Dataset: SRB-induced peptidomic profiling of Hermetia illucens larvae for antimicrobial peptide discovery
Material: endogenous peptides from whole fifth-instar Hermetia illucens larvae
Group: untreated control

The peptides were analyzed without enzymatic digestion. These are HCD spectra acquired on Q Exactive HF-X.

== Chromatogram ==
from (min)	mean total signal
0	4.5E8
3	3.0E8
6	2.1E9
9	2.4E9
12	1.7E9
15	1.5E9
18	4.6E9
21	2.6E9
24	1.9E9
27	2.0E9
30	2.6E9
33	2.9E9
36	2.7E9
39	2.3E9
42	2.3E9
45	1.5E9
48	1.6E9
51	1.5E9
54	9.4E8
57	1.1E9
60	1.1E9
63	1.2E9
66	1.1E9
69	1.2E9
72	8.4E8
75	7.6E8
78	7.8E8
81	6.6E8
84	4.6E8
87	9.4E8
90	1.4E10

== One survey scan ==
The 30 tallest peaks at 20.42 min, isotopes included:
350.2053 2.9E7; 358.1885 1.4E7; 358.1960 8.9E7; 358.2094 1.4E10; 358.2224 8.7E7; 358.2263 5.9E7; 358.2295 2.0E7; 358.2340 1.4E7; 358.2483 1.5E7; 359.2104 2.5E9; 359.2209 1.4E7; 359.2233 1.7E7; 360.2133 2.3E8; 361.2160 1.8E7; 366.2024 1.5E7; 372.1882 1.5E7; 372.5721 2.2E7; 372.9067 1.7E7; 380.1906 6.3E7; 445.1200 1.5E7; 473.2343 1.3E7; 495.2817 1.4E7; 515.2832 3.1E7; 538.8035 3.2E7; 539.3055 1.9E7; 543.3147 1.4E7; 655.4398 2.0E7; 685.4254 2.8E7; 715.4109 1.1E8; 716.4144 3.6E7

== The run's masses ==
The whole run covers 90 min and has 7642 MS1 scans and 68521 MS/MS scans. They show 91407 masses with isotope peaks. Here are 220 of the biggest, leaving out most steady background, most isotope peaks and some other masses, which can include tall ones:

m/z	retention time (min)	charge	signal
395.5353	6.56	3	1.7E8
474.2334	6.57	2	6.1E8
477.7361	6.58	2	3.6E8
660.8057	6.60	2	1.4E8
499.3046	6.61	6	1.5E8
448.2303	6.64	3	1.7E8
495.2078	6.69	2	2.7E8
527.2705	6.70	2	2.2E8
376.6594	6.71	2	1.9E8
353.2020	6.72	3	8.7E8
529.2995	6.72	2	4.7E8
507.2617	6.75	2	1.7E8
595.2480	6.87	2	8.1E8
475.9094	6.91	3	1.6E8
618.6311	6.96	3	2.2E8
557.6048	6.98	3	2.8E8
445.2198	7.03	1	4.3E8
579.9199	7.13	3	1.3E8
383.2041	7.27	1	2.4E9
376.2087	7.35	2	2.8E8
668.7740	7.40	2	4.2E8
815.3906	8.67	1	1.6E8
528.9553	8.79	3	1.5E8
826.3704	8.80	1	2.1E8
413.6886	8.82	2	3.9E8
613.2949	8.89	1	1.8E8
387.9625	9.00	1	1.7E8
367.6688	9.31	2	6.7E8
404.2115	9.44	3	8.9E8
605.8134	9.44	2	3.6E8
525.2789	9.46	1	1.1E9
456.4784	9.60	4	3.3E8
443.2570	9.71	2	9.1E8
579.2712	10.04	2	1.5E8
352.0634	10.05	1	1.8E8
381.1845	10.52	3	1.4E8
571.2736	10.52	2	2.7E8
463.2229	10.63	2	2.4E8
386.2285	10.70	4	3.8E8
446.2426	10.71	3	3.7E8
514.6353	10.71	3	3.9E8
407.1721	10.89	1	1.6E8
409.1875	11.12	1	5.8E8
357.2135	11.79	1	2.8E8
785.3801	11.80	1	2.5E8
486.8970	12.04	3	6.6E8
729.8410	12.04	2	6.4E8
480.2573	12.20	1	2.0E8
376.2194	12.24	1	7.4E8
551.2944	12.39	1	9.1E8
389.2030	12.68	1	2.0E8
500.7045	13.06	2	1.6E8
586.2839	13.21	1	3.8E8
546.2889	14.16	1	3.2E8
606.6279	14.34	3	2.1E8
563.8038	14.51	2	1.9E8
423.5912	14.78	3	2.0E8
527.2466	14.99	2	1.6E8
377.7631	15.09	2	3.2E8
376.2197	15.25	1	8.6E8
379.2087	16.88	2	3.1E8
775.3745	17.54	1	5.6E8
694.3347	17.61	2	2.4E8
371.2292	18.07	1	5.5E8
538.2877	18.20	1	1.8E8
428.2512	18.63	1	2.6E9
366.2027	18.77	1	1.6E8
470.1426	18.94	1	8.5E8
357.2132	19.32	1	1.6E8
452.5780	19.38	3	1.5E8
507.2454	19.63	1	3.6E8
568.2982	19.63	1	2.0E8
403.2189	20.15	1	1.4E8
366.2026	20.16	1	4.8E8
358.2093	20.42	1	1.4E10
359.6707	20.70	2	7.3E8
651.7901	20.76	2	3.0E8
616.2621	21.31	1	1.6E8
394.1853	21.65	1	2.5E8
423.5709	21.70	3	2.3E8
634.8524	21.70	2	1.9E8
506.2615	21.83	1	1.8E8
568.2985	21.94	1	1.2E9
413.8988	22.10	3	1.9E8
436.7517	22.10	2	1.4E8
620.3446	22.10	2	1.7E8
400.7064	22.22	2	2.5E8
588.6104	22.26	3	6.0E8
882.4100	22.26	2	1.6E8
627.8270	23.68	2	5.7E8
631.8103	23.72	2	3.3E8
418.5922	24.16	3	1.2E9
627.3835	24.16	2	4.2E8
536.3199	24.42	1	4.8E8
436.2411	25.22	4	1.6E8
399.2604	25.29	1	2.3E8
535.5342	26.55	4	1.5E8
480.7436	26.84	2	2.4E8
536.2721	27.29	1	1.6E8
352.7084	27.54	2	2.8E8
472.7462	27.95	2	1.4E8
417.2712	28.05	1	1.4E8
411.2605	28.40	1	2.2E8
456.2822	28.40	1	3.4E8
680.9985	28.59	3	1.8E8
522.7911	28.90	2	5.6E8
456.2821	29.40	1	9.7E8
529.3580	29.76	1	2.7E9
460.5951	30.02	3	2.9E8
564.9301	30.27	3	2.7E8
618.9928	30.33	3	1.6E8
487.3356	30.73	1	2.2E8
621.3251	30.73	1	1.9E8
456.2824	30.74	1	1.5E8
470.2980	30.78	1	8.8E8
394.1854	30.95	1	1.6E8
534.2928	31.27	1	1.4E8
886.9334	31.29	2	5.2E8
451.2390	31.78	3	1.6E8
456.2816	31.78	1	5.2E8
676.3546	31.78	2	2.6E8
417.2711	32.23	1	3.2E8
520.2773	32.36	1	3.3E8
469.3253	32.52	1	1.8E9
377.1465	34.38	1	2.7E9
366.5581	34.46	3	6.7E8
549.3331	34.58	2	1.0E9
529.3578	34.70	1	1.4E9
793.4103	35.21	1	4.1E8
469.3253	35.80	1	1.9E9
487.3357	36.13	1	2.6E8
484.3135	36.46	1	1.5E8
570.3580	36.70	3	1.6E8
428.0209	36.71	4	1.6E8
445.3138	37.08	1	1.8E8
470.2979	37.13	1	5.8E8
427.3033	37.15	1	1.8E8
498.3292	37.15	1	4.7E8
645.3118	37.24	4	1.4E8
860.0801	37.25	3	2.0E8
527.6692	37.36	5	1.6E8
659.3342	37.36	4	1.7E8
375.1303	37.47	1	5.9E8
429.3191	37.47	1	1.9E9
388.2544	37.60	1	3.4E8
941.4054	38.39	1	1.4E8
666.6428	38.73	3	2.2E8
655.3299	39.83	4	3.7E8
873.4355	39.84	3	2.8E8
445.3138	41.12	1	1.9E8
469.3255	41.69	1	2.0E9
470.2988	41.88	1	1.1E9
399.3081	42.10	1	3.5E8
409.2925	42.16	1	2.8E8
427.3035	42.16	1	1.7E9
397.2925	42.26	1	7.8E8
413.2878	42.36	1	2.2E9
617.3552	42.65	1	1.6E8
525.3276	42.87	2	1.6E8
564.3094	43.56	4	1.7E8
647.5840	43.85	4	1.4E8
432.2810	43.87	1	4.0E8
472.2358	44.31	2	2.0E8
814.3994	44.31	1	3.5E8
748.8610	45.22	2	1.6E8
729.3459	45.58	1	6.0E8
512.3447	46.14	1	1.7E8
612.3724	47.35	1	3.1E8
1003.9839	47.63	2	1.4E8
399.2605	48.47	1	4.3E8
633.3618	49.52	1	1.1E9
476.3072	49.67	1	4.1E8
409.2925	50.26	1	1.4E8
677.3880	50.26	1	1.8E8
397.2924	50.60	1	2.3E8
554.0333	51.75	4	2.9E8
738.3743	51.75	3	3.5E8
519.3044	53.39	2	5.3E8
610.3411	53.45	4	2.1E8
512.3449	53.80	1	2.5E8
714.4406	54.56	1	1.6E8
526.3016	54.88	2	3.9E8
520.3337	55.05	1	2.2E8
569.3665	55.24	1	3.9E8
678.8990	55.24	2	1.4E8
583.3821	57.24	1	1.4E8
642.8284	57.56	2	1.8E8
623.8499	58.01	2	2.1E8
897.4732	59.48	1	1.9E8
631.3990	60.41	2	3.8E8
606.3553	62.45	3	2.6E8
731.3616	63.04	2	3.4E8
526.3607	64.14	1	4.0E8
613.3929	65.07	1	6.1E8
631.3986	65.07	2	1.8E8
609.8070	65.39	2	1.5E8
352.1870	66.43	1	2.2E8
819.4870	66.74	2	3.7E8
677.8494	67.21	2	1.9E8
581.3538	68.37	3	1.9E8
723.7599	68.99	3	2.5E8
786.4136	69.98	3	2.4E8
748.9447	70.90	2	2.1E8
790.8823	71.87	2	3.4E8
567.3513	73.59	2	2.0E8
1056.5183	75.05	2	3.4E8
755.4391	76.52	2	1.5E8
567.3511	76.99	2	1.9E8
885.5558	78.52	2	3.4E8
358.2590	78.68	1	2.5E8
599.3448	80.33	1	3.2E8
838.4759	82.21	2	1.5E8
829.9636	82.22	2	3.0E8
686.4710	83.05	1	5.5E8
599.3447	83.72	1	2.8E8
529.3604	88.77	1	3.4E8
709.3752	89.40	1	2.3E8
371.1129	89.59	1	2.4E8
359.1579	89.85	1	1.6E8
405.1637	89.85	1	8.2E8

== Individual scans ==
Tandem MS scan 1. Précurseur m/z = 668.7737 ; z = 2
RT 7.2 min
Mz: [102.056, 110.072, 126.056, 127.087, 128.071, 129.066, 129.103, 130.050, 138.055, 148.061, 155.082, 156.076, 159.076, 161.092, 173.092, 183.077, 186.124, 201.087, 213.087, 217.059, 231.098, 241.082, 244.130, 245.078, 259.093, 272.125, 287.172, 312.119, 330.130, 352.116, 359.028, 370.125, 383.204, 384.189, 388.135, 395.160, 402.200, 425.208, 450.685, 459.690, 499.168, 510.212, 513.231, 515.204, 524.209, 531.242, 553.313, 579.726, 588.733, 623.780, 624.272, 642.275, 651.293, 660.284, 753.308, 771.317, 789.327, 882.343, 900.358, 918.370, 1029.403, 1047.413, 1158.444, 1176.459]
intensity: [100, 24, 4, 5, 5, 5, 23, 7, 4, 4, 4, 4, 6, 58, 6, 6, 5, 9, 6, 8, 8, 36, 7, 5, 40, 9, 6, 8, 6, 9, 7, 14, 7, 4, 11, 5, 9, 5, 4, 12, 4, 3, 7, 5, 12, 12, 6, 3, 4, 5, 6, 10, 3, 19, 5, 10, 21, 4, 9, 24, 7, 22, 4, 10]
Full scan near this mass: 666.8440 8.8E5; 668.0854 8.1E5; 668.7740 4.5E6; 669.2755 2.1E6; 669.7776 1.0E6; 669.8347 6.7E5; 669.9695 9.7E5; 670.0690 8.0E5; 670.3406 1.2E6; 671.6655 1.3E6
Proposed peptide: TGKDEEEEEEAA
Conf.: 0.99
From: EF-hand domain-containing protein (HERILL_LOCUS8170, A0A7R8YX06)
Peak annotations: 102.056 [Imm-E] | 159.076 [b2] | 161.092 [y2] | 173.092 [internal EA-28] | 183.077 [internal EA-18] | 186.124 [internal GK] | 201.087 [internal EA] | 231.098 [internal EE-28] | 241.082 [internal EE-18] | 244.130 [internal KD] | 245.078 [internal DE] | 259.093 [internal EE] | 272.125 [y3-18] | 287.172 [b3] | 312.119 [internal EEA-18] | 330.130 [internal EEA] | 370.125 [internal EEE-18] | 384.189 [b4-18] | 388.135 [internal EEE] | 402.200 [b4] | 450.685 [b8-18(2+)] | 459.690 [b8(2+)] | 513.231 [b5-18] | 515.204 [b9-18(2+)] | 524.209 [b9(2+)] | 531.242 [b5] | 579.726 [b10-18(2+)] | 588.733 [b10(2+)] | 642.275 [b6-18] | 660.284 [b6] | 771.317 [b7-18] | 789.327 [b7] | 900.358 [b8-18] | 918.370 [b8] | 1029.403 [b9-18] | 1047.413 [b9] | 1158.444 [b10-18] | 1176.459 [b10]

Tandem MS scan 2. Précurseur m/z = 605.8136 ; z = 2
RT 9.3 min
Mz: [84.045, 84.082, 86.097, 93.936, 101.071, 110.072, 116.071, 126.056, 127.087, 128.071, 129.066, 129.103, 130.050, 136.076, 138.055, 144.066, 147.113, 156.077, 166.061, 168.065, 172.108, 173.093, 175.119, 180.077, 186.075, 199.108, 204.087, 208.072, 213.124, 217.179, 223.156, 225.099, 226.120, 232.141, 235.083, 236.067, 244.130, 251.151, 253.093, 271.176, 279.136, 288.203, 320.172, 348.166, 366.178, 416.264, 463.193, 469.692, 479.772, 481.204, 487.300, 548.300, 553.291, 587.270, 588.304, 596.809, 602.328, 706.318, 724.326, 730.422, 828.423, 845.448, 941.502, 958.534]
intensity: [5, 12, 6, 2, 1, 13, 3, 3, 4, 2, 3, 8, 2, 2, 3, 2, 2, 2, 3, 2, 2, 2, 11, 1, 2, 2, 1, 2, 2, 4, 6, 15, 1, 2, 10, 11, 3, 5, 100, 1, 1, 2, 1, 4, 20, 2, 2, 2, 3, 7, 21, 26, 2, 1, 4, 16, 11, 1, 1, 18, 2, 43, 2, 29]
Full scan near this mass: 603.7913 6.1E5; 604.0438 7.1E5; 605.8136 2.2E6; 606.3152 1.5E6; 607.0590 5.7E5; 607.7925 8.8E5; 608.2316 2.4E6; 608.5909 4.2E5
Proposed peptide: DHIDKDAQIR
Conf.: 0.99
From: Uncharacterized protein (HERILL_LOCUS5467, A0A7R8ULW8)
Peak annotations: 84.045 [Imm-Q-17] | 84.082 [Imm-K-17] | 86.097 [Imm-L/I] | 101.071 [Imm-Q] | 110.072 [Imm-H] | 175.119 [y1] | 223.156 [internal HI-28] | 225.099 [a2] | 235.083 [b2-18] | 244.130 [internal DK] | 251.151 [internal HI] | 253.093 [b2] | 271.176 [y2-17] | 288.203 [y2] | 348.166 [b3-18] | 366.178 [b3] | 416.264 [y3] | 463.193 [b4-18] | 479.772 [y8(2+)] | 481.204 [b4] | 487.300 [y4] | 548.300 [y9(2+)] | 596.809 [parent-18(2+)] | 602.328 [y5] | 706.318 [b6-18] | 724.326 [b6] | 730.422 [y6] | 828.423 [y7-17] | 845.448 [y7] | 941.502 [y8-17] | 958.534 [y8]

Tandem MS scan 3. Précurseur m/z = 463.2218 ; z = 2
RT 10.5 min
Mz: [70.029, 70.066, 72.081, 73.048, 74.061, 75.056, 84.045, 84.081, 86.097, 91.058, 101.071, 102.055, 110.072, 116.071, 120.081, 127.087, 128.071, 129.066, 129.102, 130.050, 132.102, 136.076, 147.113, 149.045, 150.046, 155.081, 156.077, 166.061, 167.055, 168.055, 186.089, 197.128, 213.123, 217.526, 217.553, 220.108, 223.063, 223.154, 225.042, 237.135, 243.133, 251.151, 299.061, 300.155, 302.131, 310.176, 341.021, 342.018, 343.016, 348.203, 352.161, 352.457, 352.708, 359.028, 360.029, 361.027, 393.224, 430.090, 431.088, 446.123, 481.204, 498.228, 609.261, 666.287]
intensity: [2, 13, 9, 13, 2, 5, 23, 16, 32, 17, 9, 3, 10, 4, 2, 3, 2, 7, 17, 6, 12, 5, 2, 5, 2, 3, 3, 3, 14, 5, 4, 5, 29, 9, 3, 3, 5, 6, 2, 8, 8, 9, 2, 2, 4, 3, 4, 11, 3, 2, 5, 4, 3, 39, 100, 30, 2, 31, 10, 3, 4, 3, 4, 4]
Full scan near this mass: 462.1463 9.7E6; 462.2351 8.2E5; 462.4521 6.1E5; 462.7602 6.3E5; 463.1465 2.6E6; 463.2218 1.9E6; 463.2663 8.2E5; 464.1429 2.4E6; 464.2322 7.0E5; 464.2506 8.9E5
Proposed peptide: VHDEQGQL
Conf.: 0.99
From: Uncharacterized protein (HERILL_LOCUS6160, A0A7R8UMF6)
Peak annotations: 72.081 [Imm-V] | 84.045 [Imm-E-18] | 86.097 [Imm-L/I] | 101.071 [Imm-Q] | 102.055 [Imm-E] | 110.072 [Imm-H] | 132.102 [y1] | 237.135 [b2] | 243.133 [y2-17] | 300.155 [y3-17] | 352.161 [b3] | 481.204 [b4] | 609.261 [b5] | 666.287 [b6]

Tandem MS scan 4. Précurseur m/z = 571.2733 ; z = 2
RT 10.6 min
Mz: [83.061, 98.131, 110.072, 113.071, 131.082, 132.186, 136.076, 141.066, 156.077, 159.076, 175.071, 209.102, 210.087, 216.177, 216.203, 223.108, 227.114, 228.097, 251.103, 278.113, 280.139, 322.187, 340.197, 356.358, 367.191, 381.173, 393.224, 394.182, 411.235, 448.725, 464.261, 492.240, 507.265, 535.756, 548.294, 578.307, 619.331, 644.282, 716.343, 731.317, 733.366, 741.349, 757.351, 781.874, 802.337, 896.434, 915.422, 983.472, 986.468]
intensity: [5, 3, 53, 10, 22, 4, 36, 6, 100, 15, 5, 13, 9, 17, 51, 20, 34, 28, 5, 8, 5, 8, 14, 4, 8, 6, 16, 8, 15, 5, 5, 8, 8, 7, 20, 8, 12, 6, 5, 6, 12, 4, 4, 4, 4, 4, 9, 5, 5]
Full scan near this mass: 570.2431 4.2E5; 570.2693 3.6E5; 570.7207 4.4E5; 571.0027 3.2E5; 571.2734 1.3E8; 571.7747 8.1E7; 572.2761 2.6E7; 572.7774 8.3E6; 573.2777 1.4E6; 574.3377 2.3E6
Proposed peptide: ASSYNAHAIAH
Conf.: 0.99
From: Uncharacterized protein (HERILL_LOCUS5691, A0A7R8ULH2)
Peak annotations: 110.072 [Imm-H] | 131.082 [a2] | 136.076 [Imm-Y] | 141.066 [b2-18] | 156.077 [y1] | 159.076 [b2] | 175.071 [internal SS] | 209.102 [y2-18] | 223.108 [internal SY-28] | 227.114 [y2] | 228.097 [b3-18] | 251.103 [internal SY] | 278.113 [internal YN] | 280.139 [internal AHA] | 322.187 [y3-18] | 340.197 [y3] | 367.191 [y7(2+)] | 393.224 [y4-18] | 394.182 [internal NAHA] | 411.235 [y4] | 448.725 [y8(2+)] | 492.240 [y9(2+)] | 535.756 [y10(2+)] | 548.294 [y5] | 619.331 [y6] | 716.343 [y7-17] | 731.317 [b7] | 733.366 [y7] | 802.337 [b8] | 896.434 [y8] | 915.422 [b9] | 983.472 [y9] | 986.468 [b10]

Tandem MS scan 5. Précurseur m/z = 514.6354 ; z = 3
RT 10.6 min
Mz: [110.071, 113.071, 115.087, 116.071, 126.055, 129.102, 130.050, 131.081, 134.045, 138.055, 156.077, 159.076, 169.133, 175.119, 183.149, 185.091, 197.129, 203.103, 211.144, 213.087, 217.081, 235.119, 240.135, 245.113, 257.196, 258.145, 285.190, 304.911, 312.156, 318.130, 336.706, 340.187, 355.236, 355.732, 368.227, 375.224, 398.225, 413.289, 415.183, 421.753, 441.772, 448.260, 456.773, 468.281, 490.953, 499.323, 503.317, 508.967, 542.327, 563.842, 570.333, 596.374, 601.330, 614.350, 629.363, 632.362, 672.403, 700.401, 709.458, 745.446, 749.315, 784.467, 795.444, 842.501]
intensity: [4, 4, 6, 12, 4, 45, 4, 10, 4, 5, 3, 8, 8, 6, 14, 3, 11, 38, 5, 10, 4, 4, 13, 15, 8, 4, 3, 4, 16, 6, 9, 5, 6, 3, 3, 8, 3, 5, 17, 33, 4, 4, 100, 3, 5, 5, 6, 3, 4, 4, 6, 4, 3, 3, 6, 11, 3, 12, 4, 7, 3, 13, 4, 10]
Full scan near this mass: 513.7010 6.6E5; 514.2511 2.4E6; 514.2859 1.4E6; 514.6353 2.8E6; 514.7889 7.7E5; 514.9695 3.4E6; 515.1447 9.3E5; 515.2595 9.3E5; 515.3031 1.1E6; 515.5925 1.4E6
Proposed peptide: ASEKKGVPLEKKLD
Conf.: 0.99
From: Uncharacterized protein (HERILL_LOCUS8358, A0A7R8URQ8)
Peak annotations: 131.081 [a2] | 134.045 [y1] | 159.076 [b2] | 285.190 [internal KGV] | 340.187 [internal PLE] | 375.224 [y3] | 413.289 [internal KKGV] | 421.753 [y7(2+)] | 468.281 [internal PLEK] | 490.953 [y13(3+)] | 499.323 [internal LEKK] | 503.317 [y4] | 563.842 [y10(2+)] | 596.374 [internal PLEKK] | 601.330 [b6] | 614.350 [y5-18] | 632.362 [y5] | 672.403 [a7] | 700.401 [b7] | 709.458 [internal PLEKKL] | 745.446 [y6] | 842.501 [y7]

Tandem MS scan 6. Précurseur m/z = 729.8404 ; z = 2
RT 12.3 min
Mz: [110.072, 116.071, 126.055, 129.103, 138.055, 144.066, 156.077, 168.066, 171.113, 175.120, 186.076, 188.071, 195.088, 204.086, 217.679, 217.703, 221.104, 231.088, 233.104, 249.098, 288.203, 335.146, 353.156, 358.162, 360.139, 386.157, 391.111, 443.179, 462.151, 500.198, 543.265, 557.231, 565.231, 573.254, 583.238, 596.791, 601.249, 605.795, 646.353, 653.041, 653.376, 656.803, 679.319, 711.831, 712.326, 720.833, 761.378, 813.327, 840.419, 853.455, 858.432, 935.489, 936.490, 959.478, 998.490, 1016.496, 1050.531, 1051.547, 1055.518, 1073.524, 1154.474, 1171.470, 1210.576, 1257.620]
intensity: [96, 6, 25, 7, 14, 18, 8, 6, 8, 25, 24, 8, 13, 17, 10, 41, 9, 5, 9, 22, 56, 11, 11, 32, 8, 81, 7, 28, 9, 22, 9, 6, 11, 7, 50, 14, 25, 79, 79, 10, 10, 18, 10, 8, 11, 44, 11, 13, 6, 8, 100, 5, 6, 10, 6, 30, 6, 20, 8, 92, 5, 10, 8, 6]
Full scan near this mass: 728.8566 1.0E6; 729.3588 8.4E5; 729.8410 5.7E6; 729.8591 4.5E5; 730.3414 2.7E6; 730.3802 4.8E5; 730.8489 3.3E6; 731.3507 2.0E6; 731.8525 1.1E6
Proposed peptide: [-17.0265]-QHHGGTPDGTAEIR
Conf.: 0.99
From: Pupal cuticle protein Edg-78E (HERILL_LOCUS13155, A0A7R8V147)
Peak annotations: 110.072 [Imm-H] | 175.120 [y1] | 195.088 [internal HG] | 221.104 [a2] | 231.088 [b2-18] | 249.098 [b2] | 288.203 [y2] | 353.156 [internal HGGT] | 358.162 [a3] | 386.157 [b3] | 443.179 [b4] | 500.198 [b5] | 573.254 [a6] | 583.238 [b6-18] | 596.791 [y12-18(2+)] | 601.249 [b6] | 605.795 [y12(2+)] | 646.353 [y6] | 720.833 [parent-18(2+)] | 761.378 [y7] | 813.327 [b8] | 840.419 [y8-18] | 858.432 [y8] | 959.478 [y9] | 998.490 [y10-18] | 1016.496 [y10] | 1055.518 [y11-18] | 1073.524 [y11] | 1171.470 [b12] | 1210.576 [y12]

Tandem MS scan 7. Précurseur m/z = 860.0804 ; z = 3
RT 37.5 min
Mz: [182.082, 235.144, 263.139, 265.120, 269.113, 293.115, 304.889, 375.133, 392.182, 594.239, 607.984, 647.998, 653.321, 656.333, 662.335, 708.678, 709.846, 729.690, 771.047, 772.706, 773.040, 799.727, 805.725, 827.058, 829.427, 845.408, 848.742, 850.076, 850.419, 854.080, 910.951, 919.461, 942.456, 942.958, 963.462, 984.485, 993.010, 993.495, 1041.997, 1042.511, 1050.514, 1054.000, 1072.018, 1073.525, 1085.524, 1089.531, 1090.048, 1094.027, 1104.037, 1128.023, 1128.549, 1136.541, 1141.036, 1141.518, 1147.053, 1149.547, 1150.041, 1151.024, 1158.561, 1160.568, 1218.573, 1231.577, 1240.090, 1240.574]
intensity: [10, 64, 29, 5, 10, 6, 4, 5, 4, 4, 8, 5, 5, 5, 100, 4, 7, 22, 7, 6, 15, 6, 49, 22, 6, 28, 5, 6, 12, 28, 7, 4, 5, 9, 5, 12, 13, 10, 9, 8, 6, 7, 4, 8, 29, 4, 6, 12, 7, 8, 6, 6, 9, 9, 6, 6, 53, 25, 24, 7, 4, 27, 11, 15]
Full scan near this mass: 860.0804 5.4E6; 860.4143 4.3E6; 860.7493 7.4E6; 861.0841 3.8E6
Proposed peptide: VYESDFYTTRRSYTRPTVSSY
Conf.: 0.99
From: Uncharacterized protein (HERILL_LOCUS12711, A0A7R8YYK9)
Peak annotations: 182.082 [y1] | 235.144 [a2] | 263.139 [b2] | 265.120 [internal YT] | 269.113 [y2] | 293.115 [internal YE] | 392.182 [b3] | 594.239 [b5] | 653.321 [y6] | 709.846 [b11(2+)] | 729.690 [y18(3+)] | 772.706 [y19(3+)] | 773.040 [y19(3+) isotope] | 827.058 [y20(3+)] | 829.427 [y14-17(2+)] | 854.080 [parent-18(3+)] | 910.951 [y15-17(2+)] | 919.461 [y15(2+)] | 963.462 [b15(2+)] | 984.485 [y16-17(2+)] | 993.010 [y16(2+)] | 1041.997 [y17-17(2+)] | 1050.514 [y17(2+)] | 1054.000 [b17-17(2+)] | 1073.525 [y9] | 1085.524 [y18-17(2+)] | 1094.027 [y18(2+)] | 1147.053 [b19-17(2+)] | 1149.547 [y19-18(2+)] | 1150.041 [y19-17(2+)] | 1158.561 [y19(2+)] | 1160.568 [y10] | 1231.577 [y20-17(2+)] | 1240.090 [y20(2+)]

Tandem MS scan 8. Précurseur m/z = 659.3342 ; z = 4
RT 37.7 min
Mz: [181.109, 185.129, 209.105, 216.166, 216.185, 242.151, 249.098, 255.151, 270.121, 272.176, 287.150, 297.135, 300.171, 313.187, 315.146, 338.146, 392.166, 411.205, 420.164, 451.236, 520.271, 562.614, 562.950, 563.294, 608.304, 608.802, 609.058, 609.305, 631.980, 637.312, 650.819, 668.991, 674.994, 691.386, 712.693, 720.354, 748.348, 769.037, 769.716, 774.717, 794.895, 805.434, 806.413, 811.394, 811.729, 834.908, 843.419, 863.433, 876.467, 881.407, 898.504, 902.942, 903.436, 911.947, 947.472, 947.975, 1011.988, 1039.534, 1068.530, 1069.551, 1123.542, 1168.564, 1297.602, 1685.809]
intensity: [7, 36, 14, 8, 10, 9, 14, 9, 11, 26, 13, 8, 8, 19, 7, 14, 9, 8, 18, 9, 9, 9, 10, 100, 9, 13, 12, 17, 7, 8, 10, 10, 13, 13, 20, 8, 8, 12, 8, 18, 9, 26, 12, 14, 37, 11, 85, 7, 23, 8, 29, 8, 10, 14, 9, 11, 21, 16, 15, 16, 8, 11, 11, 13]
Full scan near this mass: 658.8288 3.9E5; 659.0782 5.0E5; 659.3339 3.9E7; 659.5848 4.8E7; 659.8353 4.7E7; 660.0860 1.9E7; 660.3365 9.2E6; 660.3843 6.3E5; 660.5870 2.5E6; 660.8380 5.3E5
Proposed peptide: ALQWIEAHPYKEEYANKPQRY
Conf.: 0.99
From: Pupal cuticle protein Edg-78E (HERILL_LOCUS13159, A0A7R8Z2C7)
Peak annotations: 181.109 [internal AH-28] | 185.129 [b2] | 209.105 [internal AH] | 242.151 [internal LQ] | 272.176 [internal WI-28] | 287.150 [internal QW-28] | 300.171 [internal WI] | 313.187 [b3] | 315.146 [internal QW] | 338.146 [internal EAH] | 520.271 [y8(2+)] | 562.614 [y13(3+)] | 562.950 [y13(3+) isotope] | 563.294 [y4] | 608.304 [y14(3+)] | 631.980 [y15(3+)] | 674.994 [y16(3+)] | 691.386 [y5] | 712.693 [y17(3+)] | 774.717 [y18(3+)] | 794.895 [y12(2+)] | 805.434 [y6] | 834.908 [y13-17(2+)] | 843.419 [y13(2+)] | 876.467 [y7] | 902.942 [y14-18(2+)] | 903.436 [y14-17(2+)] | 911.947 [y14(2+)] | 947.472 [y15(2+)] | 947.975 [y15(2+) isotope] | 1011.988 [y16(2+)] | 1039.534 [y8] | 1068.530 [y17(2+)] | 1168.564 [y9]

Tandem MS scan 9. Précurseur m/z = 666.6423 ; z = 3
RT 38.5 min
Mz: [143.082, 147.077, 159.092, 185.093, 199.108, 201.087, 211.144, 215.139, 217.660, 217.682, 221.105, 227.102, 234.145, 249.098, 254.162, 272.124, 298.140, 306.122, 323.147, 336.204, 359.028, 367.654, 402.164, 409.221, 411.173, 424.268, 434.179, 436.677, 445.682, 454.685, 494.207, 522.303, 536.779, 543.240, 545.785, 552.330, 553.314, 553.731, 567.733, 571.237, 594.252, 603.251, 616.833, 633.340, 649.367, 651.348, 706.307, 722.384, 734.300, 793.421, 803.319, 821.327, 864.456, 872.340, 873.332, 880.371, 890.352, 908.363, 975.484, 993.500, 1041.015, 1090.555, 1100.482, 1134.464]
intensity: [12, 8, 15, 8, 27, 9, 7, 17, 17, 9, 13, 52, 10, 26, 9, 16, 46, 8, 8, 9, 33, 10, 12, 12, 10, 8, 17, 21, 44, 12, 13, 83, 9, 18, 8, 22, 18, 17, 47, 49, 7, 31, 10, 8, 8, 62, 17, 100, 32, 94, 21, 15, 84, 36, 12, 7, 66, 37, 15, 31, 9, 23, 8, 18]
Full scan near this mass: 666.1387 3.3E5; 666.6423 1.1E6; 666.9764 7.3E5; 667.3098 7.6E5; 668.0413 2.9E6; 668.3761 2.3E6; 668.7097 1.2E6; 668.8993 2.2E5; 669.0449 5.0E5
Proposed peptide: [-17.0265]-QHGQHYSSPEAAAEIRSF
Conf.: 0.99
From: Pupal cuticle protein Edg-78E (HERILL_LOCUS13158, A0A7R8V0P3)
Peak annotations: 143.082 [internal AA] | 185.093 [internal SP] | 199.108 [internal PE-28] | 201.087 [internal EA] | 221.105 [a2] | 227.102 [internal PE] | 249.098 [b2] | 272.124 [internal SSP] | 298.140 [internal PEA] | 306.122 [b3] | 323.147 [internal HGQ] | 367.654 [b6(2+)] | 402.164 [b7-18(2+)] | 409.221 [y3] | 411.173 [b7(2+)] | 434.179 [b4] | 445.682 [b8-18(2+)] | 454.685 [b8(2+)] | 494.207 [b9-18(2+)] | 522.303 [y4] | 536.779 [y10-18(2+)] | 543.240 [a5] | 545.785 [y10(2+)] | 567.733 [b10(2+)] | 571.237 [b5] | 594.252 [b11-18(2+)] | 603.251 [b11(2+)] | 633.340 [y5-18] | 651.348 [y5] | 706.307 [a6] | 722.384 [y6] | 734.300 [b6] | 793.421 [y7] | 803.319 [b7-18] | 821.327 [b7] | 864.456 [y8] | 880.371 [a8] | 890.352 [b8-18] | 908.363 [b8] | 975.484 [y9-18] | 993.500 [y9] | 1090.555 [y10] | 1134.464 [b10]

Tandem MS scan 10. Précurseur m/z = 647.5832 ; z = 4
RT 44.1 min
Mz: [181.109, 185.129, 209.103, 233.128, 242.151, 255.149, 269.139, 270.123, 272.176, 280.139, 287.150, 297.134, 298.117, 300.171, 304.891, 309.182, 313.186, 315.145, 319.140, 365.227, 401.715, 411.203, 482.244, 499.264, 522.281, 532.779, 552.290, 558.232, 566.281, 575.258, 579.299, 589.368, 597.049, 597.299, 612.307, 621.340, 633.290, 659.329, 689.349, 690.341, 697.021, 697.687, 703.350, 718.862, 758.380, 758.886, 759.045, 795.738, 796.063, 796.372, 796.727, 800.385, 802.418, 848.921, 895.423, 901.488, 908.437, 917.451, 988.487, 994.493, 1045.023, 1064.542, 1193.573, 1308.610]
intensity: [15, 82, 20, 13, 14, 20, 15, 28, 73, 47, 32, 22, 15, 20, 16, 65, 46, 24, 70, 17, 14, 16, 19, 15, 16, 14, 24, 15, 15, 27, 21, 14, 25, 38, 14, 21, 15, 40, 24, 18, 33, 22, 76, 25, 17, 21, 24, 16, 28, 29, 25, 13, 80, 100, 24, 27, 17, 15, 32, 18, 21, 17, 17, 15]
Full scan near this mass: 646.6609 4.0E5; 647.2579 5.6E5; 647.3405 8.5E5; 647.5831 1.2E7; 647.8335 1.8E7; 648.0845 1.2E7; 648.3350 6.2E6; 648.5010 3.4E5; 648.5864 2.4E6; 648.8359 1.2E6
Proposed peptide: ALQWIAAHPYKDEYVVKQQHY
Conf.: 0.99
From: Pupal cuticle protein Edg-78E (HERILL_LOCUS13157, A0A7R8V1W0)
Peak annotations: 181.109 [internal AH-28] | 185.129 [b2] | 209.103 [internal AH] | 242.151 [internal LQ] | 272.176 [internal WI-28] | 280.139 [internal AAH] | 287.150 [internal QW-28] | 300.171 [internal WI] | 313.186 [b3] | 315.145 [internal QW] | 319.140 [y2] | 401.715 [y6(2+)] | 482.244 [b4-17] | 499.264 [b4] | 522.281 [internal KQQH] | 532.779 [y8(2+)] | 558.232 [y4-17] | 566.281 [y13(3+)] | 575.258 [y4] | 597.299 [y9(2+)] | 633.290 [internal PYKDE] | 659.329 [y16(3+)] | 689.349 [b12-17(2+)] | 697.021 [y17(3+)] | 703.350 [y5] | 718.862 [y11(2+)] | 759.045 [y18(3+)] | 800.385 [y12(2+)] | 802.418 [y6] | 848.921 [y13(2+)] | 901.488 [y7] | 908.437 [y14-18(2+)] | 917.451 [y14(2+)] | 988.487 [y16(2+)] | 1045.023 [y17(2+)] | 1064.542 [y8] | 1308.610 [y10]

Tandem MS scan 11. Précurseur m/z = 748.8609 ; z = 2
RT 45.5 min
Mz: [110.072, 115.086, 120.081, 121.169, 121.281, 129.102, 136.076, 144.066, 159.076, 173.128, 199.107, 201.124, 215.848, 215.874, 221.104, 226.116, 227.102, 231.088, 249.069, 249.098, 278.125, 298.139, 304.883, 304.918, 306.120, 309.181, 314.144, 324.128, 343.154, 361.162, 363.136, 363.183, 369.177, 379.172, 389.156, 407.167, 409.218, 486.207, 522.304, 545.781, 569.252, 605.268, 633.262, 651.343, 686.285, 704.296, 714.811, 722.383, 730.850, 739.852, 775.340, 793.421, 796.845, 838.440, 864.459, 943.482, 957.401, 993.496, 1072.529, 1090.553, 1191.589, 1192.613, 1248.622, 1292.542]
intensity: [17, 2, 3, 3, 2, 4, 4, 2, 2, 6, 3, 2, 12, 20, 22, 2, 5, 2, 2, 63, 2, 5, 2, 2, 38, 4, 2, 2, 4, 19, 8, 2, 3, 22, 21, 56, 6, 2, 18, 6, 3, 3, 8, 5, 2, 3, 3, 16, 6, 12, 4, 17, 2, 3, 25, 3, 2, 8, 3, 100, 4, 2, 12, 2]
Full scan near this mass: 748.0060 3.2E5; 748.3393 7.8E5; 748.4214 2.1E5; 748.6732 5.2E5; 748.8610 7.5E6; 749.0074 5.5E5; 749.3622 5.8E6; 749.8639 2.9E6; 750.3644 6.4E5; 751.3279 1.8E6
Proposed peptide: [-17.0265]-QHGTPEAAAEIRSF
Conf.: 0.99
From: Uncharacterized protein (HERILL_LOCUS13162, A0A7R8V0P4)
Peak annotations: 110.072 [Imm-H] | 120.081 [Imm-F] | 159.076 [internal GT] | 199.107 [internal TP] | 221.104 [a2] | 227.102 [internal PE] | 231.088 [b2-18] | 249.098 [b2] | 278.125 [a3] | 298.139 [internal PEA] | 306.120 [b3] | 369.177 [internal PEAA] | 379.172 [a4] | 389.156 [b4-18] | 407.167 [b4] | 409.218 [y3] | 486.207 [b5-18] | 522.304 [y4] | 545.781 [y10(2+)] | 569.252 [internal PEAAAE] | 605.268 [a6] | 633.262 [b6] | 651.343 [y5] | 686.285 [b7-18] | 704.296 [b7] | 722.383 [y6] | 739.852 [parent-18(2+)] | 775.340 [b8] | 793.421 [y7] | 864.459 [y8] | 957.401 [b10-18] | 993.496 [y9] | 1090.553 [y10] | 1248.622 [y12]

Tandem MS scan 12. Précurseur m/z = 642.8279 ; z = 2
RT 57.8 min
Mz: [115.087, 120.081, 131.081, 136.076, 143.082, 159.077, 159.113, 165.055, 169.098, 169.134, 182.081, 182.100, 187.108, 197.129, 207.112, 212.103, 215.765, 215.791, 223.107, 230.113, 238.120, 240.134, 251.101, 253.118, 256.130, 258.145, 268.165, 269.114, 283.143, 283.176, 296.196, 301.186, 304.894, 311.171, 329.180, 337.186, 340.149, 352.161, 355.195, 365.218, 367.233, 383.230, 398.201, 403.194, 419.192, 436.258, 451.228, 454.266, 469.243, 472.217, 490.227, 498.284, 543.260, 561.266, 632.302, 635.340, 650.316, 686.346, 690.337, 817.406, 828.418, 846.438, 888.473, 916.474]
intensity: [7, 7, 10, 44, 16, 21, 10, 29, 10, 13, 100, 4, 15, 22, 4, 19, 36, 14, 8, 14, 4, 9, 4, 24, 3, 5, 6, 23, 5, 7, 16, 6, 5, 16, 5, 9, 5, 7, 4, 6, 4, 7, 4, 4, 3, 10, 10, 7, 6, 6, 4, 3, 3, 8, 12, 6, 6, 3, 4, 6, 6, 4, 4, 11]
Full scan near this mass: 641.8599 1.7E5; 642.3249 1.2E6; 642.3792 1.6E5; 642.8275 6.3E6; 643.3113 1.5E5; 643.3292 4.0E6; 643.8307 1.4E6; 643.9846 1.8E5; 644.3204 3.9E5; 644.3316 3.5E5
Proposed peptide: AASVYSAPVVSAY
Conf.: 0.99
From: Uncharacterized protein (HERILL_LOCUS4050, A0A7R8UHV2)
Peak annotations: 115.087 [a2] | 131.081 [internal AS-28] | 136.076 [Imm-Y] | 143.082 [b2] | 159.077 [internal AS] | 159.113 [internal SV-28] | 169.098 [internal AP] | 169.134 [internal PV-28] | 182.081 [y1] | 187.108 [internal SV] | 197.129 [internal PV] | 212.103 [b3-18] | 223.107 [internal YS-28] | 230.113 [b3] | 238.120 [internal SAP-18] | 240.134 [internal ASV-18] | 251.101 [internal YS] | 253.118 [y2] | 256.130 [internal SAP] | 258.145 [internal ASV] | 268.165 [internal APV] | 296.196 [internal PVV] | 301.186 [a4] | 311.171 [b4-18] | 329.180 [b4] | 340.149 [y3] | 355.195 [internal SAPV] | 367.233 [internal APVV] | 383.230 [internal PVVS] | 419.192 [internal YSAP] | 454.266 [internal PVVSA] | 561.266 [b6-18] | 632.302 [b7-18] | 635.340 [y6] | 650.316 [b7] | 828.418 [b9-18] | 846.438 [b9]

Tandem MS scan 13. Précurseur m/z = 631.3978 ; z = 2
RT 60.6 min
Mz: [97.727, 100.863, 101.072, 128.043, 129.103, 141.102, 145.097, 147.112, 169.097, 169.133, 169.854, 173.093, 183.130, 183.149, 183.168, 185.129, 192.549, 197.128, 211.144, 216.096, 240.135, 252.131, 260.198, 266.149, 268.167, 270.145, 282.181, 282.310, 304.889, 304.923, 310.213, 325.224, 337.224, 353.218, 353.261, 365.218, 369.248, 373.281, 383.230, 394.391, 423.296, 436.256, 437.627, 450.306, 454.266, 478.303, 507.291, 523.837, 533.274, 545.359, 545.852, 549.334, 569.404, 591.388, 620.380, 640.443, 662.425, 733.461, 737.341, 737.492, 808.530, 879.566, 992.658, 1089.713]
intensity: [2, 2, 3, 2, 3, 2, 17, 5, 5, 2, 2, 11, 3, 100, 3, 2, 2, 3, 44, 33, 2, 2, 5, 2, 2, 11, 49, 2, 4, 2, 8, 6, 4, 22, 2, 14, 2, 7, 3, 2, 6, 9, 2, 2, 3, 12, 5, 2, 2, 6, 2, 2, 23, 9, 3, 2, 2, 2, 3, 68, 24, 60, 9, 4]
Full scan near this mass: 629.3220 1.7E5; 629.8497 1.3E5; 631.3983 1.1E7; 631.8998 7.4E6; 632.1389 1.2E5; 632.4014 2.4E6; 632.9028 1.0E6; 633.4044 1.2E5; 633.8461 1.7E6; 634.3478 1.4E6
Proposed peptide: TAPIAAPAPVLLK
Conf.: 0.99
From: Cuticle protein 16.5 (HERILL_LOCUS5703, A0A7R8YRB6)
Peak annotations: 129.103 [y1-18] | 141.102 [internal AP-28] | 145.097 [a2] | 147.112 [y1] | 169.097 [internal AP] | 169.133 [internal PV-28] | 173.093 [b2] | 183.149 [internal PI-28] | 185.129 [internal IA] | 197.128 [internal PV] | 211.144 [internal PI] | 240.135 [internal AAP] | 252.131 [b3-18] | 260.198 [y2] | 266.149 [internal PAP] | 268.167 [internal APV] | 270.145 [b3] | 282.181 [internal API] | 310.213 [internal PVL] | 353.218 [internal APIA] | 365.218 [b4-18] | 369.248 [y7(2+)] | 373.281 [y3] | 383.230 [b4] | 423.296 [internal PVLL] | 436.256 [b5-18] | 454.266 [b5] | 478.303 [internal PAPVL] | 507.291 [b6-18] | 545.359 [y11(2+)] | 569.404 [y5] | 591.388 [internal PAPVLL] | 640.443 [y6] | 737.492 [y7] | 808.530 [y8] | 879.566 [y9] | 992.658 [y10] | 1089.713 [y11]

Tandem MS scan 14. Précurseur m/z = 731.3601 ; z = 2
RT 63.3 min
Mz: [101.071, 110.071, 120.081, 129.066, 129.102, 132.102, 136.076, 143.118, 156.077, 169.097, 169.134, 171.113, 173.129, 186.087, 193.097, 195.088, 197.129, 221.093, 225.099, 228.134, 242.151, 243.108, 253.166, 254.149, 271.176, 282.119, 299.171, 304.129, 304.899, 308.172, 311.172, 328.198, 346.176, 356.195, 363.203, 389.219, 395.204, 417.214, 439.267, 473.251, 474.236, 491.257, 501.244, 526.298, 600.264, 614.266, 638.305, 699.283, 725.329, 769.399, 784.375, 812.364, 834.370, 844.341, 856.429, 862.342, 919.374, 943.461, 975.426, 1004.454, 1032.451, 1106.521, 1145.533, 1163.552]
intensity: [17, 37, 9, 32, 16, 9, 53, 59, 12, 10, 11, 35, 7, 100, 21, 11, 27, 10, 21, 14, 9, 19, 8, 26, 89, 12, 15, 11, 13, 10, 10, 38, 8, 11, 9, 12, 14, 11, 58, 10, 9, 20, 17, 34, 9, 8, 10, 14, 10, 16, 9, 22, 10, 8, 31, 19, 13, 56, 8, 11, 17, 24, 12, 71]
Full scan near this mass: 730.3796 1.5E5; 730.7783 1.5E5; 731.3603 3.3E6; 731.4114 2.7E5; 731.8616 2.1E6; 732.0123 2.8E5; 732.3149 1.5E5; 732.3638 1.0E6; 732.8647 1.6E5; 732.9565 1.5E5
Proposed peptide: GAGLGYSSGWSHGLI
Conf.: 0.99
From: Uncharacterized protein (HERILL_LOCUS8684, A0A7R8URU7)
Peak annotations: 101.071 [a2] | 110.071 [Imm-H] | 129.066 [b2] | 132.102 [y1] | 136.076 [Imm-Y] | 143.118 [internal GL-28] | 171.113 [internal GL] | 186.087 [b3] | 193.097 [internal GY-28] | 195.088 [internal HG] | 221.093 [internal GY] | 225.099 [internal SH] | 228.134 [internal GLG] | 242.151 [internal AGL] | 271.176 [a4] | 282.119 [internal SHG] | 299.171 [b4] | 308.172 [internal HGL] | 328.198 [a5] | 356.195 [b5] | 395.204 [internal SHGL] | 439.267 [y4] | 501.244 [b6-18] | 526.298 [y5] | 600.264 [b13-18(2+)] | 769.399 [y7] | 856.429 [y8] | 943.461 [y9] | 1106.521 [y10] | 1145.533 [y11-18] | 1163.552 [y11]

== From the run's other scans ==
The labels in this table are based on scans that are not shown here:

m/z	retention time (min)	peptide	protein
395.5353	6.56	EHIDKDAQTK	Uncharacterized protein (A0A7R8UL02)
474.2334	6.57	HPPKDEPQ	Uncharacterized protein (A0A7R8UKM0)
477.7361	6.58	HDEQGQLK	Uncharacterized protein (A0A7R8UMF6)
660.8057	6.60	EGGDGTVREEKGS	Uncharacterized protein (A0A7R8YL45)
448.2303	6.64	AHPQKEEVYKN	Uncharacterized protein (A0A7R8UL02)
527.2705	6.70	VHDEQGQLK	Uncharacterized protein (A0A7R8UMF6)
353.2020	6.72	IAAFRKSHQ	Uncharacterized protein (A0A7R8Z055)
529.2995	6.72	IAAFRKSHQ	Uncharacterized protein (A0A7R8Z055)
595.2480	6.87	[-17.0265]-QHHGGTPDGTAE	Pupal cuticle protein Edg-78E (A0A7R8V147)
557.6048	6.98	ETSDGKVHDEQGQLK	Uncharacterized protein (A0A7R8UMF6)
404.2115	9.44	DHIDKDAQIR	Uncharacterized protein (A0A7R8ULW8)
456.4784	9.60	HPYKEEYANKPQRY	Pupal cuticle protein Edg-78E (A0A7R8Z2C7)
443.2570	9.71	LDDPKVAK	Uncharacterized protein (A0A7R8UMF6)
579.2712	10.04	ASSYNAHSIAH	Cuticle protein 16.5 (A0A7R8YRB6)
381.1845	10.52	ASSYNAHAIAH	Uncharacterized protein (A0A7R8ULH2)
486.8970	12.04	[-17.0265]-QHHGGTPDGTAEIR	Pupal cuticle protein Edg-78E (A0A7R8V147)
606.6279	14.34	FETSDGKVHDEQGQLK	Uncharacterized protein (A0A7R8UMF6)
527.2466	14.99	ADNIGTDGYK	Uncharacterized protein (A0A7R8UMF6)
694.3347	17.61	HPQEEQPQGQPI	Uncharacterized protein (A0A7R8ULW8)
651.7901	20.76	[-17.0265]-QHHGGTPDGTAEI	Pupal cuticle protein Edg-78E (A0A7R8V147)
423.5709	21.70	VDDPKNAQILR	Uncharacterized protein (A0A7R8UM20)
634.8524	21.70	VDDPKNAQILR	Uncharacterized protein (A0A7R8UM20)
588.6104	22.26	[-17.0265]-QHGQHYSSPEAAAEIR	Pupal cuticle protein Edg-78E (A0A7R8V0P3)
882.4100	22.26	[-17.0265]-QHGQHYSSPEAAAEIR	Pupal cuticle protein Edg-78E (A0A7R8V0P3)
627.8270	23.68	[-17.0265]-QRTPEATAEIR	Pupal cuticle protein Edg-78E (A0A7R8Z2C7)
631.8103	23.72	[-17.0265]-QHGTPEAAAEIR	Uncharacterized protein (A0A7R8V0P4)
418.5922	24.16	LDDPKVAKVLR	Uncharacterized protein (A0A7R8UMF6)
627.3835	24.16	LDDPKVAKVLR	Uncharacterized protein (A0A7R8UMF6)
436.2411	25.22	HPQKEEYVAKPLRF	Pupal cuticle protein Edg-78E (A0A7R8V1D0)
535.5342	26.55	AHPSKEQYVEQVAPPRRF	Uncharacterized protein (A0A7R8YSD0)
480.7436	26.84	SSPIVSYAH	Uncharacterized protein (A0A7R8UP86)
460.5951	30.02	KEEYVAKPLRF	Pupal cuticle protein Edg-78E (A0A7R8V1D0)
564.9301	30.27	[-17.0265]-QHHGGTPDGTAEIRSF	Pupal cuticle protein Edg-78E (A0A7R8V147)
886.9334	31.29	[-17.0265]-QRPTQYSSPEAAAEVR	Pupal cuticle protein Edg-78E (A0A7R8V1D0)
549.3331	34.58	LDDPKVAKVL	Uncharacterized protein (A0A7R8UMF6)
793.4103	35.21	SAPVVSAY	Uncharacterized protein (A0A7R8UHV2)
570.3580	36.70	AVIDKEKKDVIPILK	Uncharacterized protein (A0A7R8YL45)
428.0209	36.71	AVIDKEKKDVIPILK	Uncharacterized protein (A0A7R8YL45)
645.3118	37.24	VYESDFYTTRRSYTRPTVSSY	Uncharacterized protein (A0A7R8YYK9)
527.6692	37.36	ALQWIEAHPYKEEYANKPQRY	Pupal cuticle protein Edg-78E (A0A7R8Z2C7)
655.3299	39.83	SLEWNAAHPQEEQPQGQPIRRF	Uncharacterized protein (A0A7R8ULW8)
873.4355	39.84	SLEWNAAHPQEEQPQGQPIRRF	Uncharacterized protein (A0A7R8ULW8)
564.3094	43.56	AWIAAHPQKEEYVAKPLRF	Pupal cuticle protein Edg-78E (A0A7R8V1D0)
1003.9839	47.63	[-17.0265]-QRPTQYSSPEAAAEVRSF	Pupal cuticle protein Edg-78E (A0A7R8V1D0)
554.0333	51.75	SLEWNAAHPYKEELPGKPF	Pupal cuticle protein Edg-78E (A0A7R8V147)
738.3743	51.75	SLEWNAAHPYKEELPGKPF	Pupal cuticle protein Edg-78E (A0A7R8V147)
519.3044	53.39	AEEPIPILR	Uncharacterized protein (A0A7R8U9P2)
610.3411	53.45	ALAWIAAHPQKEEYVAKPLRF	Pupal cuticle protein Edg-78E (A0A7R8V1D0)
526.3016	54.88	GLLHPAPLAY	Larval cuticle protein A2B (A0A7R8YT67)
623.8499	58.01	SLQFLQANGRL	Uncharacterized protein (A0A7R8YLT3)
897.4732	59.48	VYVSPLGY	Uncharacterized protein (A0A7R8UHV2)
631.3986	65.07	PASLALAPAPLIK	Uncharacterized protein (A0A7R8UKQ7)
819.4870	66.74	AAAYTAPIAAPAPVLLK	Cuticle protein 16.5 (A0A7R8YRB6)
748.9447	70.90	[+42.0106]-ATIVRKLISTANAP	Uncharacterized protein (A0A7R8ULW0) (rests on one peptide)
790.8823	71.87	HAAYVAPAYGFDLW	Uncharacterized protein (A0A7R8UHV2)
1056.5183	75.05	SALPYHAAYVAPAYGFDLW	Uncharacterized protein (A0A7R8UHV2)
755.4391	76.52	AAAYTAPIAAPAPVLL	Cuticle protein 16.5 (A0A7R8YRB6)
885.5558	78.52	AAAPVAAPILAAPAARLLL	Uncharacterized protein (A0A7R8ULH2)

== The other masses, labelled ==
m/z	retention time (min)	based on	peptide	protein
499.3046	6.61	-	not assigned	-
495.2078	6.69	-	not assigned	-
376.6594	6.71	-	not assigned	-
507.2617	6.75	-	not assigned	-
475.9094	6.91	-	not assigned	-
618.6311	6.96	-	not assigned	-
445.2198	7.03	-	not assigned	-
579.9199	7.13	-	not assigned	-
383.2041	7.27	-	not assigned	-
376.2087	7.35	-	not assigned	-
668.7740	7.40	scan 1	TGKDEEEEEEAA	EF-hand domain-containing protein (A0A7R8YX06)
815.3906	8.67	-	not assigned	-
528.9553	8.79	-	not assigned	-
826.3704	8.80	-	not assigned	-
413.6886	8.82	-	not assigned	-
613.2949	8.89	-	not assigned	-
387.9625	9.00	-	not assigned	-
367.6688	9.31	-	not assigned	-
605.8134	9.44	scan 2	DHIDKDAQIR	Uncharacterized protein (A0A7R8ULW8)
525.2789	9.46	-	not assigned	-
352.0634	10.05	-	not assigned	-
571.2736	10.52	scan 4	ASSYNAHAIAH	Uncharacterized protein (A0A7R8ULH2)
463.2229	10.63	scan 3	VHDEQGQL	Uncharacterized protein (A0A7R8UMF6)
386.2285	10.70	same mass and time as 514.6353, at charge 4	ASEKKGVPLEKKLD	Uncharacterized protein (A0A7R8URQ8)
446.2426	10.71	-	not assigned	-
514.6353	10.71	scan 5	ASEKKGVPLEKKLD	Uncharacterized protein (A0A7R8URQ8)
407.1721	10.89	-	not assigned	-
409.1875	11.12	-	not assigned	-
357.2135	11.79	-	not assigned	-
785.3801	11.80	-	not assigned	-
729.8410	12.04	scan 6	[-17.0265]-QHHGGTPDGTAEIR	Pupal cuticle protein Edg-78E (A0A7R8V147)
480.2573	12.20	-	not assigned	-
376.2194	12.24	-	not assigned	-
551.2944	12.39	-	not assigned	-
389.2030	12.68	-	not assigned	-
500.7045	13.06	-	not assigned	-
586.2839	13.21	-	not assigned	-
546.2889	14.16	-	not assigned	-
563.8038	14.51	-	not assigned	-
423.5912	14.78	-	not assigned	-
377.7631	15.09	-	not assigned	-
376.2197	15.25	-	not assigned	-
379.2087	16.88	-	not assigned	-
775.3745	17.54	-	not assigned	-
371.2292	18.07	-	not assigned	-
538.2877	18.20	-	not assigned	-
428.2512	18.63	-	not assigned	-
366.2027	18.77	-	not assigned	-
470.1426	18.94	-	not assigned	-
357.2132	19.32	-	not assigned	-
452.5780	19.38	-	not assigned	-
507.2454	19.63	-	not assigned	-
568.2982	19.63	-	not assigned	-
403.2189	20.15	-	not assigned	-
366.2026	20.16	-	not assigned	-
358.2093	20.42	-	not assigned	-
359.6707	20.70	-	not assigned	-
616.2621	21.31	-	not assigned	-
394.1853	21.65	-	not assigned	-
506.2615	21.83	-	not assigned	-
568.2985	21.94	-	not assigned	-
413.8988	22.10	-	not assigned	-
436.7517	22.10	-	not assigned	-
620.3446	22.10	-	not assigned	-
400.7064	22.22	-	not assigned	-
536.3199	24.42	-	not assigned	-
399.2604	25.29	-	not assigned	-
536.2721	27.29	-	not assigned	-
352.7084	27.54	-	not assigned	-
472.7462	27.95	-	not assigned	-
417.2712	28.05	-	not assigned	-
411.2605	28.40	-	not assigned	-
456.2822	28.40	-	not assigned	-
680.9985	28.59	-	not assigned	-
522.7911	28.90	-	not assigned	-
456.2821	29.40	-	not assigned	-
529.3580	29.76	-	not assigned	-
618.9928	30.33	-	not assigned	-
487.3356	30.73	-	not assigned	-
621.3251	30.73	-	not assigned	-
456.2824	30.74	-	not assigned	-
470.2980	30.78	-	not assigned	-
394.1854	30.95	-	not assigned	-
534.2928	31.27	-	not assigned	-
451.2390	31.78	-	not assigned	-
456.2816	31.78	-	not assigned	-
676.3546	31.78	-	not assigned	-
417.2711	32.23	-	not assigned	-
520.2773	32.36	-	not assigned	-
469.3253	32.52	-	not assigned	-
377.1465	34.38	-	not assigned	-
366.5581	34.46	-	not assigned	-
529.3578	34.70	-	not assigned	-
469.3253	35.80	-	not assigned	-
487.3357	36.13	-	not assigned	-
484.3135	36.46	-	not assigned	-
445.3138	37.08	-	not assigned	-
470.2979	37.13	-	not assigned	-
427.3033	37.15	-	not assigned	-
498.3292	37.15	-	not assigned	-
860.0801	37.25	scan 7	VYESDFYTTRRSYTRPTVSSY	Uncharacterized protein (A0A7R8YYK9)
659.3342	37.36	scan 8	ALQWIEAHPYKEEYANKPQRY	Pupal cuticle protein Edg-78E (A0A7R8Z2C7)
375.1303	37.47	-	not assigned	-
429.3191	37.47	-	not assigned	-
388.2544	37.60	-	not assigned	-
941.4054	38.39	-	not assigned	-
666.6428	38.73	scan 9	[-17.0265]-QHGQHYSSPEAAAEIRSF	Pupal cuticle protein Edg-78E (A0A7R8V0P3)
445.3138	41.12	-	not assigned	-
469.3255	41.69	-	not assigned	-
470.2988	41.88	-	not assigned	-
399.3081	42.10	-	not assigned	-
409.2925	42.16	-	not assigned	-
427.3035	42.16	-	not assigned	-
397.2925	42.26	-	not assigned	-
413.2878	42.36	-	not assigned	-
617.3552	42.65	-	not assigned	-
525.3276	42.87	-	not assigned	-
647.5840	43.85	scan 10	ALQWIAAHPYKDEYVVKQQHY	Pupal cuticle protein Edg-78E (A0A7R8V1W0)
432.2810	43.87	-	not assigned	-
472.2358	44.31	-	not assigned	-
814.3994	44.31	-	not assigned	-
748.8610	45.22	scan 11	[-17.0265]-QHGTPEAAAEIRSF	Uncharacterized protein (A0A7R8V0P4)
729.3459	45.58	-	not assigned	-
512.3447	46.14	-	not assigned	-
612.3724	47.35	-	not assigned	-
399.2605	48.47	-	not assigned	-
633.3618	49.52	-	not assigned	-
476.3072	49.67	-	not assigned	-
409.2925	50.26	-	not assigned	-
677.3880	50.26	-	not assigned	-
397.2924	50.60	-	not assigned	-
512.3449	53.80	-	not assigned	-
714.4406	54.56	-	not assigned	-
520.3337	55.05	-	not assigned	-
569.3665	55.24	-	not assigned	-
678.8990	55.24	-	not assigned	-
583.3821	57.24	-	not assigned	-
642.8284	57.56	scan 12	AASVYSAPVVSAY	Uncharacterized protein (A0A7R8UHV2)
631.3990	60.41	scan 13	TAPIAAPAPVLLK	Cuticle protein 16.5 (A0A7R8YRB6)
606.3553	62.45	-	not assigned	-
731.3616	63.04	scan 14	GAGLGYSSGWSHGLI	Uncharacterized protein (A0A7R8URU7)
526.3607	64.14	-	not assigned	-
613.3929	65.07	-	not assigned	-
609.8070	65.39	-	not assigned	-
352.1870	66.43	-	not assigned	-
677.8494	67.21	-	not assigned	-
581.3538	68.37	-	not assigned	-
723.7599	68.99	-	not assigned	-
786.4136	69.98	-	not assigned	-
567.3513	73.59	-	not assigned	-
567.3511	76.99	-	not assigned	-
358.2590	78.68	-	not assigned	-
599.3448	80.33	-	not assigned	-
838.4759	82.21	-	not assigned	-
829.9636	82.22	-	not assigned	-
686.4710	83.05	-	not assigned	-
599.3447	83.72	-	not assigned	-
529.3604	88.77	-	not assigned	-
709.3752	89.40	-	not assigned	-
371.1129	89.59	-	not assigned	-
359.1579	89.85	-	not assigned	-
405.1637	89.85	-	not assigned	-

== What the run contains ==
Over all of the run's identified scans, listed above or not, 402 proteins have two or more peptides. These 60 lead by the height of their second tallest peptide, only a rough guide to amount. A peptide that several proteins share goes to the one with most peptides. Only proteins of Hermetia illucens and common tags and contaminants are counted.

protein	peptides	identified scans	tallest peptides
Uncharacterized protein (HERILL_LOCUS6160, A0A7R8UMF6)	102	159	1.2E9 1.0E9 9.1E8
Pupal cuticle protein Edg-78E (HERILL_LOCUS13155, A0A7R8V147)	55	87	8.1E8 6.6E8 3.5E8
Uncharacterized protein (HERILL_LOCUS4050, A0A7R8UHV2)	82	100	4.1E8 3.9E8 3.4E8
Cuticle protein 16.5 (HERILL_LOCUS5703, A0A7R8YRB6)	124	158	3.8E8 3.7E8 1.5E8
Uncharacterized protein (HERILL_LOCUS5467, A0A7R8ULW8)	80	117	8.9E8 3.7E8 2.4E8
Pupal cuticle protein Edg-78E (HERILL_LOCUS13159, A0A7R8Z2C7)	98	167	5.7E8 3.3E8 1.7E8
Pupal cuticle protein Edg-78E (HERILL_LOCUS13156, A0A7R8V1D0)	130	215	5.2E8 2.9E8 2.1E8
Uncharacterized protein (HERILL_LOCUS5691, A0A7R8ULH2)	47	63	3.4E8 2.7E8 9.1E7
Larval cuticle protein A2B (HERILL_LOCUS6310, A0A7R8YT67)	235	282	3.9E8 2.2E8 1.2E8
Pupal cuticle protein Edg-78E (HERILL_LOCUS13158, A0A7R8V0P3)	24	37	6.0E8 2.2E8 5.8E7
Uncharacterized protein (HERILL_LOCUS5469, A0A7R8UL02)	31	52	1.7E8 1.7E8 3.0E7
Uncharacterized protein (HERILL_LOCUS13162, A0A7R8V0P4)	14	20	3.3E8 1.6E8 2.9E7
Uncharacterized protein (HERILL_LOCUS137, A0A7R8YL45)	49	65	1.6E8 1.4E8 7.0E7
Uncharacterized protein (HERILL_LOCUS5475, A0A7R8YSD0)	41	80	1.5E8 9.0E7 8.7E7
Uncharacterized protein (HERILL_LOCUS14391, A0A7R8Z055)	5	9	8.7E8 8.5E7 1.1E7
Uncharacterized protein (HERILL_LOCUS8684, A0A7R8URU7)	162	194	3.4E8 8.3E7 7.6E7
Uncharacterized protein (HERILL_LOCUS8358, A0A7R8URQ8)	139	168	3.9E8 8.1E7 5.6E7
Cuticle protein 16.5 (HERILL_LOCUS4015, A0A7R8YSQ4)	51	60	1.0E8 8.0E7 1.3E7
Uncharacterized protein (HERILL_LOCUS5470, A0A7R8UKM0)	27	41	6.1E8 7.8E7 6.1E7
Uncharacterized protein (HERILL_LOCUS12711, A0A7R8YYK9)	60	71	2.0E8 6.1E7 4.8E7
Uncharacterized protein (HERILL_LOCUS122, A0A7R8YLT3)	34	46	2.1E8 6.1E7 1.6E7
Uncharacterized protein (HERILL_LOCUS6162, A0A7R8ULQ9)	28	33	2.1E8 5.6E7 4.8E7
Pyruvate kinase (HERILL_LOCUS7811, A0A7R8UQ63)	19	26	7.8E7 5.6E7 1.6E7
Uncharacterized protein (HERILL_LOCUS5471, A0A7R8UKB6)	32	43	6.3E7 5.3E7 3.7E7
Uncharacterized protein (HERILL_LOCUS7955, A0A7R8UQI8)	77	115	5.3E7 5.2E7 2.3E7
Pupal cuticle protein Edg-78E (HERILL_LOCUS13157, A0A7R8V1W0)	31	62	1.4E8 5.2E7 4.7E7
Uncharacterized protein (HERILL_LOCUS6156, A0A7R8ULS8)	43	54	1.1E8 5.0E7 3.3E7
Uncharacterized protein (HERILL_LOCUS3995, A0A7R8UHV9)	38	41	5.3E7 4.9E7 1.9E7
Small ribosomal subunit protein uS12 (HERILL_LOCUS11111, A0A7R8UWN8)	9	18	6.3E7 4.9E7 3.9E7
Uncharacterized protein (HERILL_LOCUS5706, A0A7R8ULI3)	30	33	7.3E7 4.8E7 1.6E7
Histone H2A (HERILL_LOCUS13996, A0A7R8YZI2)	35	54	4.9E7 4.7E7 2.1E7
Uncharacterized protein (HERILL_LOCUS12798, A0A7R8YZB4)	37	49	7.8E7 4.6E7 2.9E7
Cytochrome b-c1 complex subunit 7 (HERILL_LOCUS11150, A0A7R8UZ14)	6	9	4.7E7 4.3E7 1.6E6
Uncharacterized protein (HERILL_LOCUS7056, A0A7R8UP86)	36	45	2.4E8 4.0E7 1.3E7
Cuticle protein 16.5 (HERILL_LOCUS4692, A0A7R8UJA8)	31	35	7.4E7 3.7E7 1.6E7
Uncharacterized protein (HERILL_LOCUS3990, A0A7R8UHR6)	64	74	1.0E9 3.6E7 3.1E7
Uncharacterized protein (HERILL_LOCUS6159, A0A7R8UM20)	25	33	2.3E8 3.6E7 1.6E7
Larval cuticle protein A2B (HERILL_LOCUS7067, A0A7R8UNM4)	25	31	4.2E7 3.5E7 1.7E7
Cuticle protein (HERILL_LOCUS7065, A0A7R8YT47)	105	134	1.4E8 3.4E7 2.8E7
60S ribosomal protein L37a (HERILL_LOCUS2935, A0A7R8UFF5)	8	12	3.3E7 3.2E7 2.7E7
Histone H2A (HERILL_LOCUS12911, A0A7R8V2G8)	21	46	3.1E7 3.1E7 2.8E7
Uncharacterized protein (HERILL_LOCUS5717, A0A7R8YRC1)	37	43	7.9E7 3.1E7 1.9E7
Troponin I (HERILL_LOCUS13438, A0A7R8V3H8)	24	35	1.0E8 3.1E7 1.1E7
Mitochondrial 3-ketoacyl-coa thiolase (HERILL_LOCUS14965, A0A7R8V5Q8)	4	9	4.3E7 3.1E7 1.3E7
Uncharacterized protein (HERILL_LOCUS10954, A0A7R8UWC1)	32	42	3.8E7 2.8E7 1.3E7
Ferritin (HERILL_LOCUS8194, A0A7R8UQX7)	22	25	4.6E7 2.6E7 1.5E7
Large ribosomal subunit protein uL5 (HERILL_LOCUS10811, A0A7R8YX78)	15	20	5.7E7 2.6E7 6.5E6
Pupal cuticle protein Edg-78E (HERILL_LOCUS13174, A0A7R8Z2D0)	9	12	3.3E7 2.6E7 1.2E7
Uncharacterized protein (HERILL_LOCUS140, A0A7R8UA42)	14	20	7.2E7 2.5E7 1.7E7
Pupal cuticle protein Edg-78E (HERILL_LOCUS13171, A0A7R8V1E0)	15	25	4.2E7 2.3E7 1.2E7
Uncharacterized protein (HERILL_LOCUS13176, A0A7R8YZ13)	25	32	2.2E7 2.2E7 1.4E7
Calphotin-like (HERILL_LOCUS5707, A0A7R8UL47)	81	82	6.0E7 2.1E7 9.8E6
Ferritin (HERILL_LOCUS8193, A0A7R8USN4)	26	34	7.3E7 2.0E7 1.3E7
Uncharacterized protein (HERILL_LOCUS4017, A0A7R8YQ07)	17	22	2.7E7 2.0E7 1.3E7
40S ribosomal protein S25 (HERILL_LOCUS15778, A0A7R8Z2E4)	8	11	3.4E7 2.0E7 5.2E6
Myosin tail domain-containing protein (HERILL_LOCUS5819, A0A7R8UL03)	6	7	6.6E7 2.0E7 8.4E6
Uncharacterized protein (HERILL_LOCUS4010, A0A7R8UHX2)	44	54	1.1E8 1.9E7 1.8E7
Cuticle protein 16.5 (HERILL_LOCUS4723, A0A7R8UJ60)	38	39	2.5E7 1.9E7 1.1E7
Uncharacterized protein (HERILL_LOCUS4004, A0A7R8YPQ0)	27	35	2.2E7 1.9E7 1.0E7
Uncharacterized protein (HERILL_LOCUS5708, A0A7R8UKU6)	33	38	1.9E7 1.7E7 1.7E7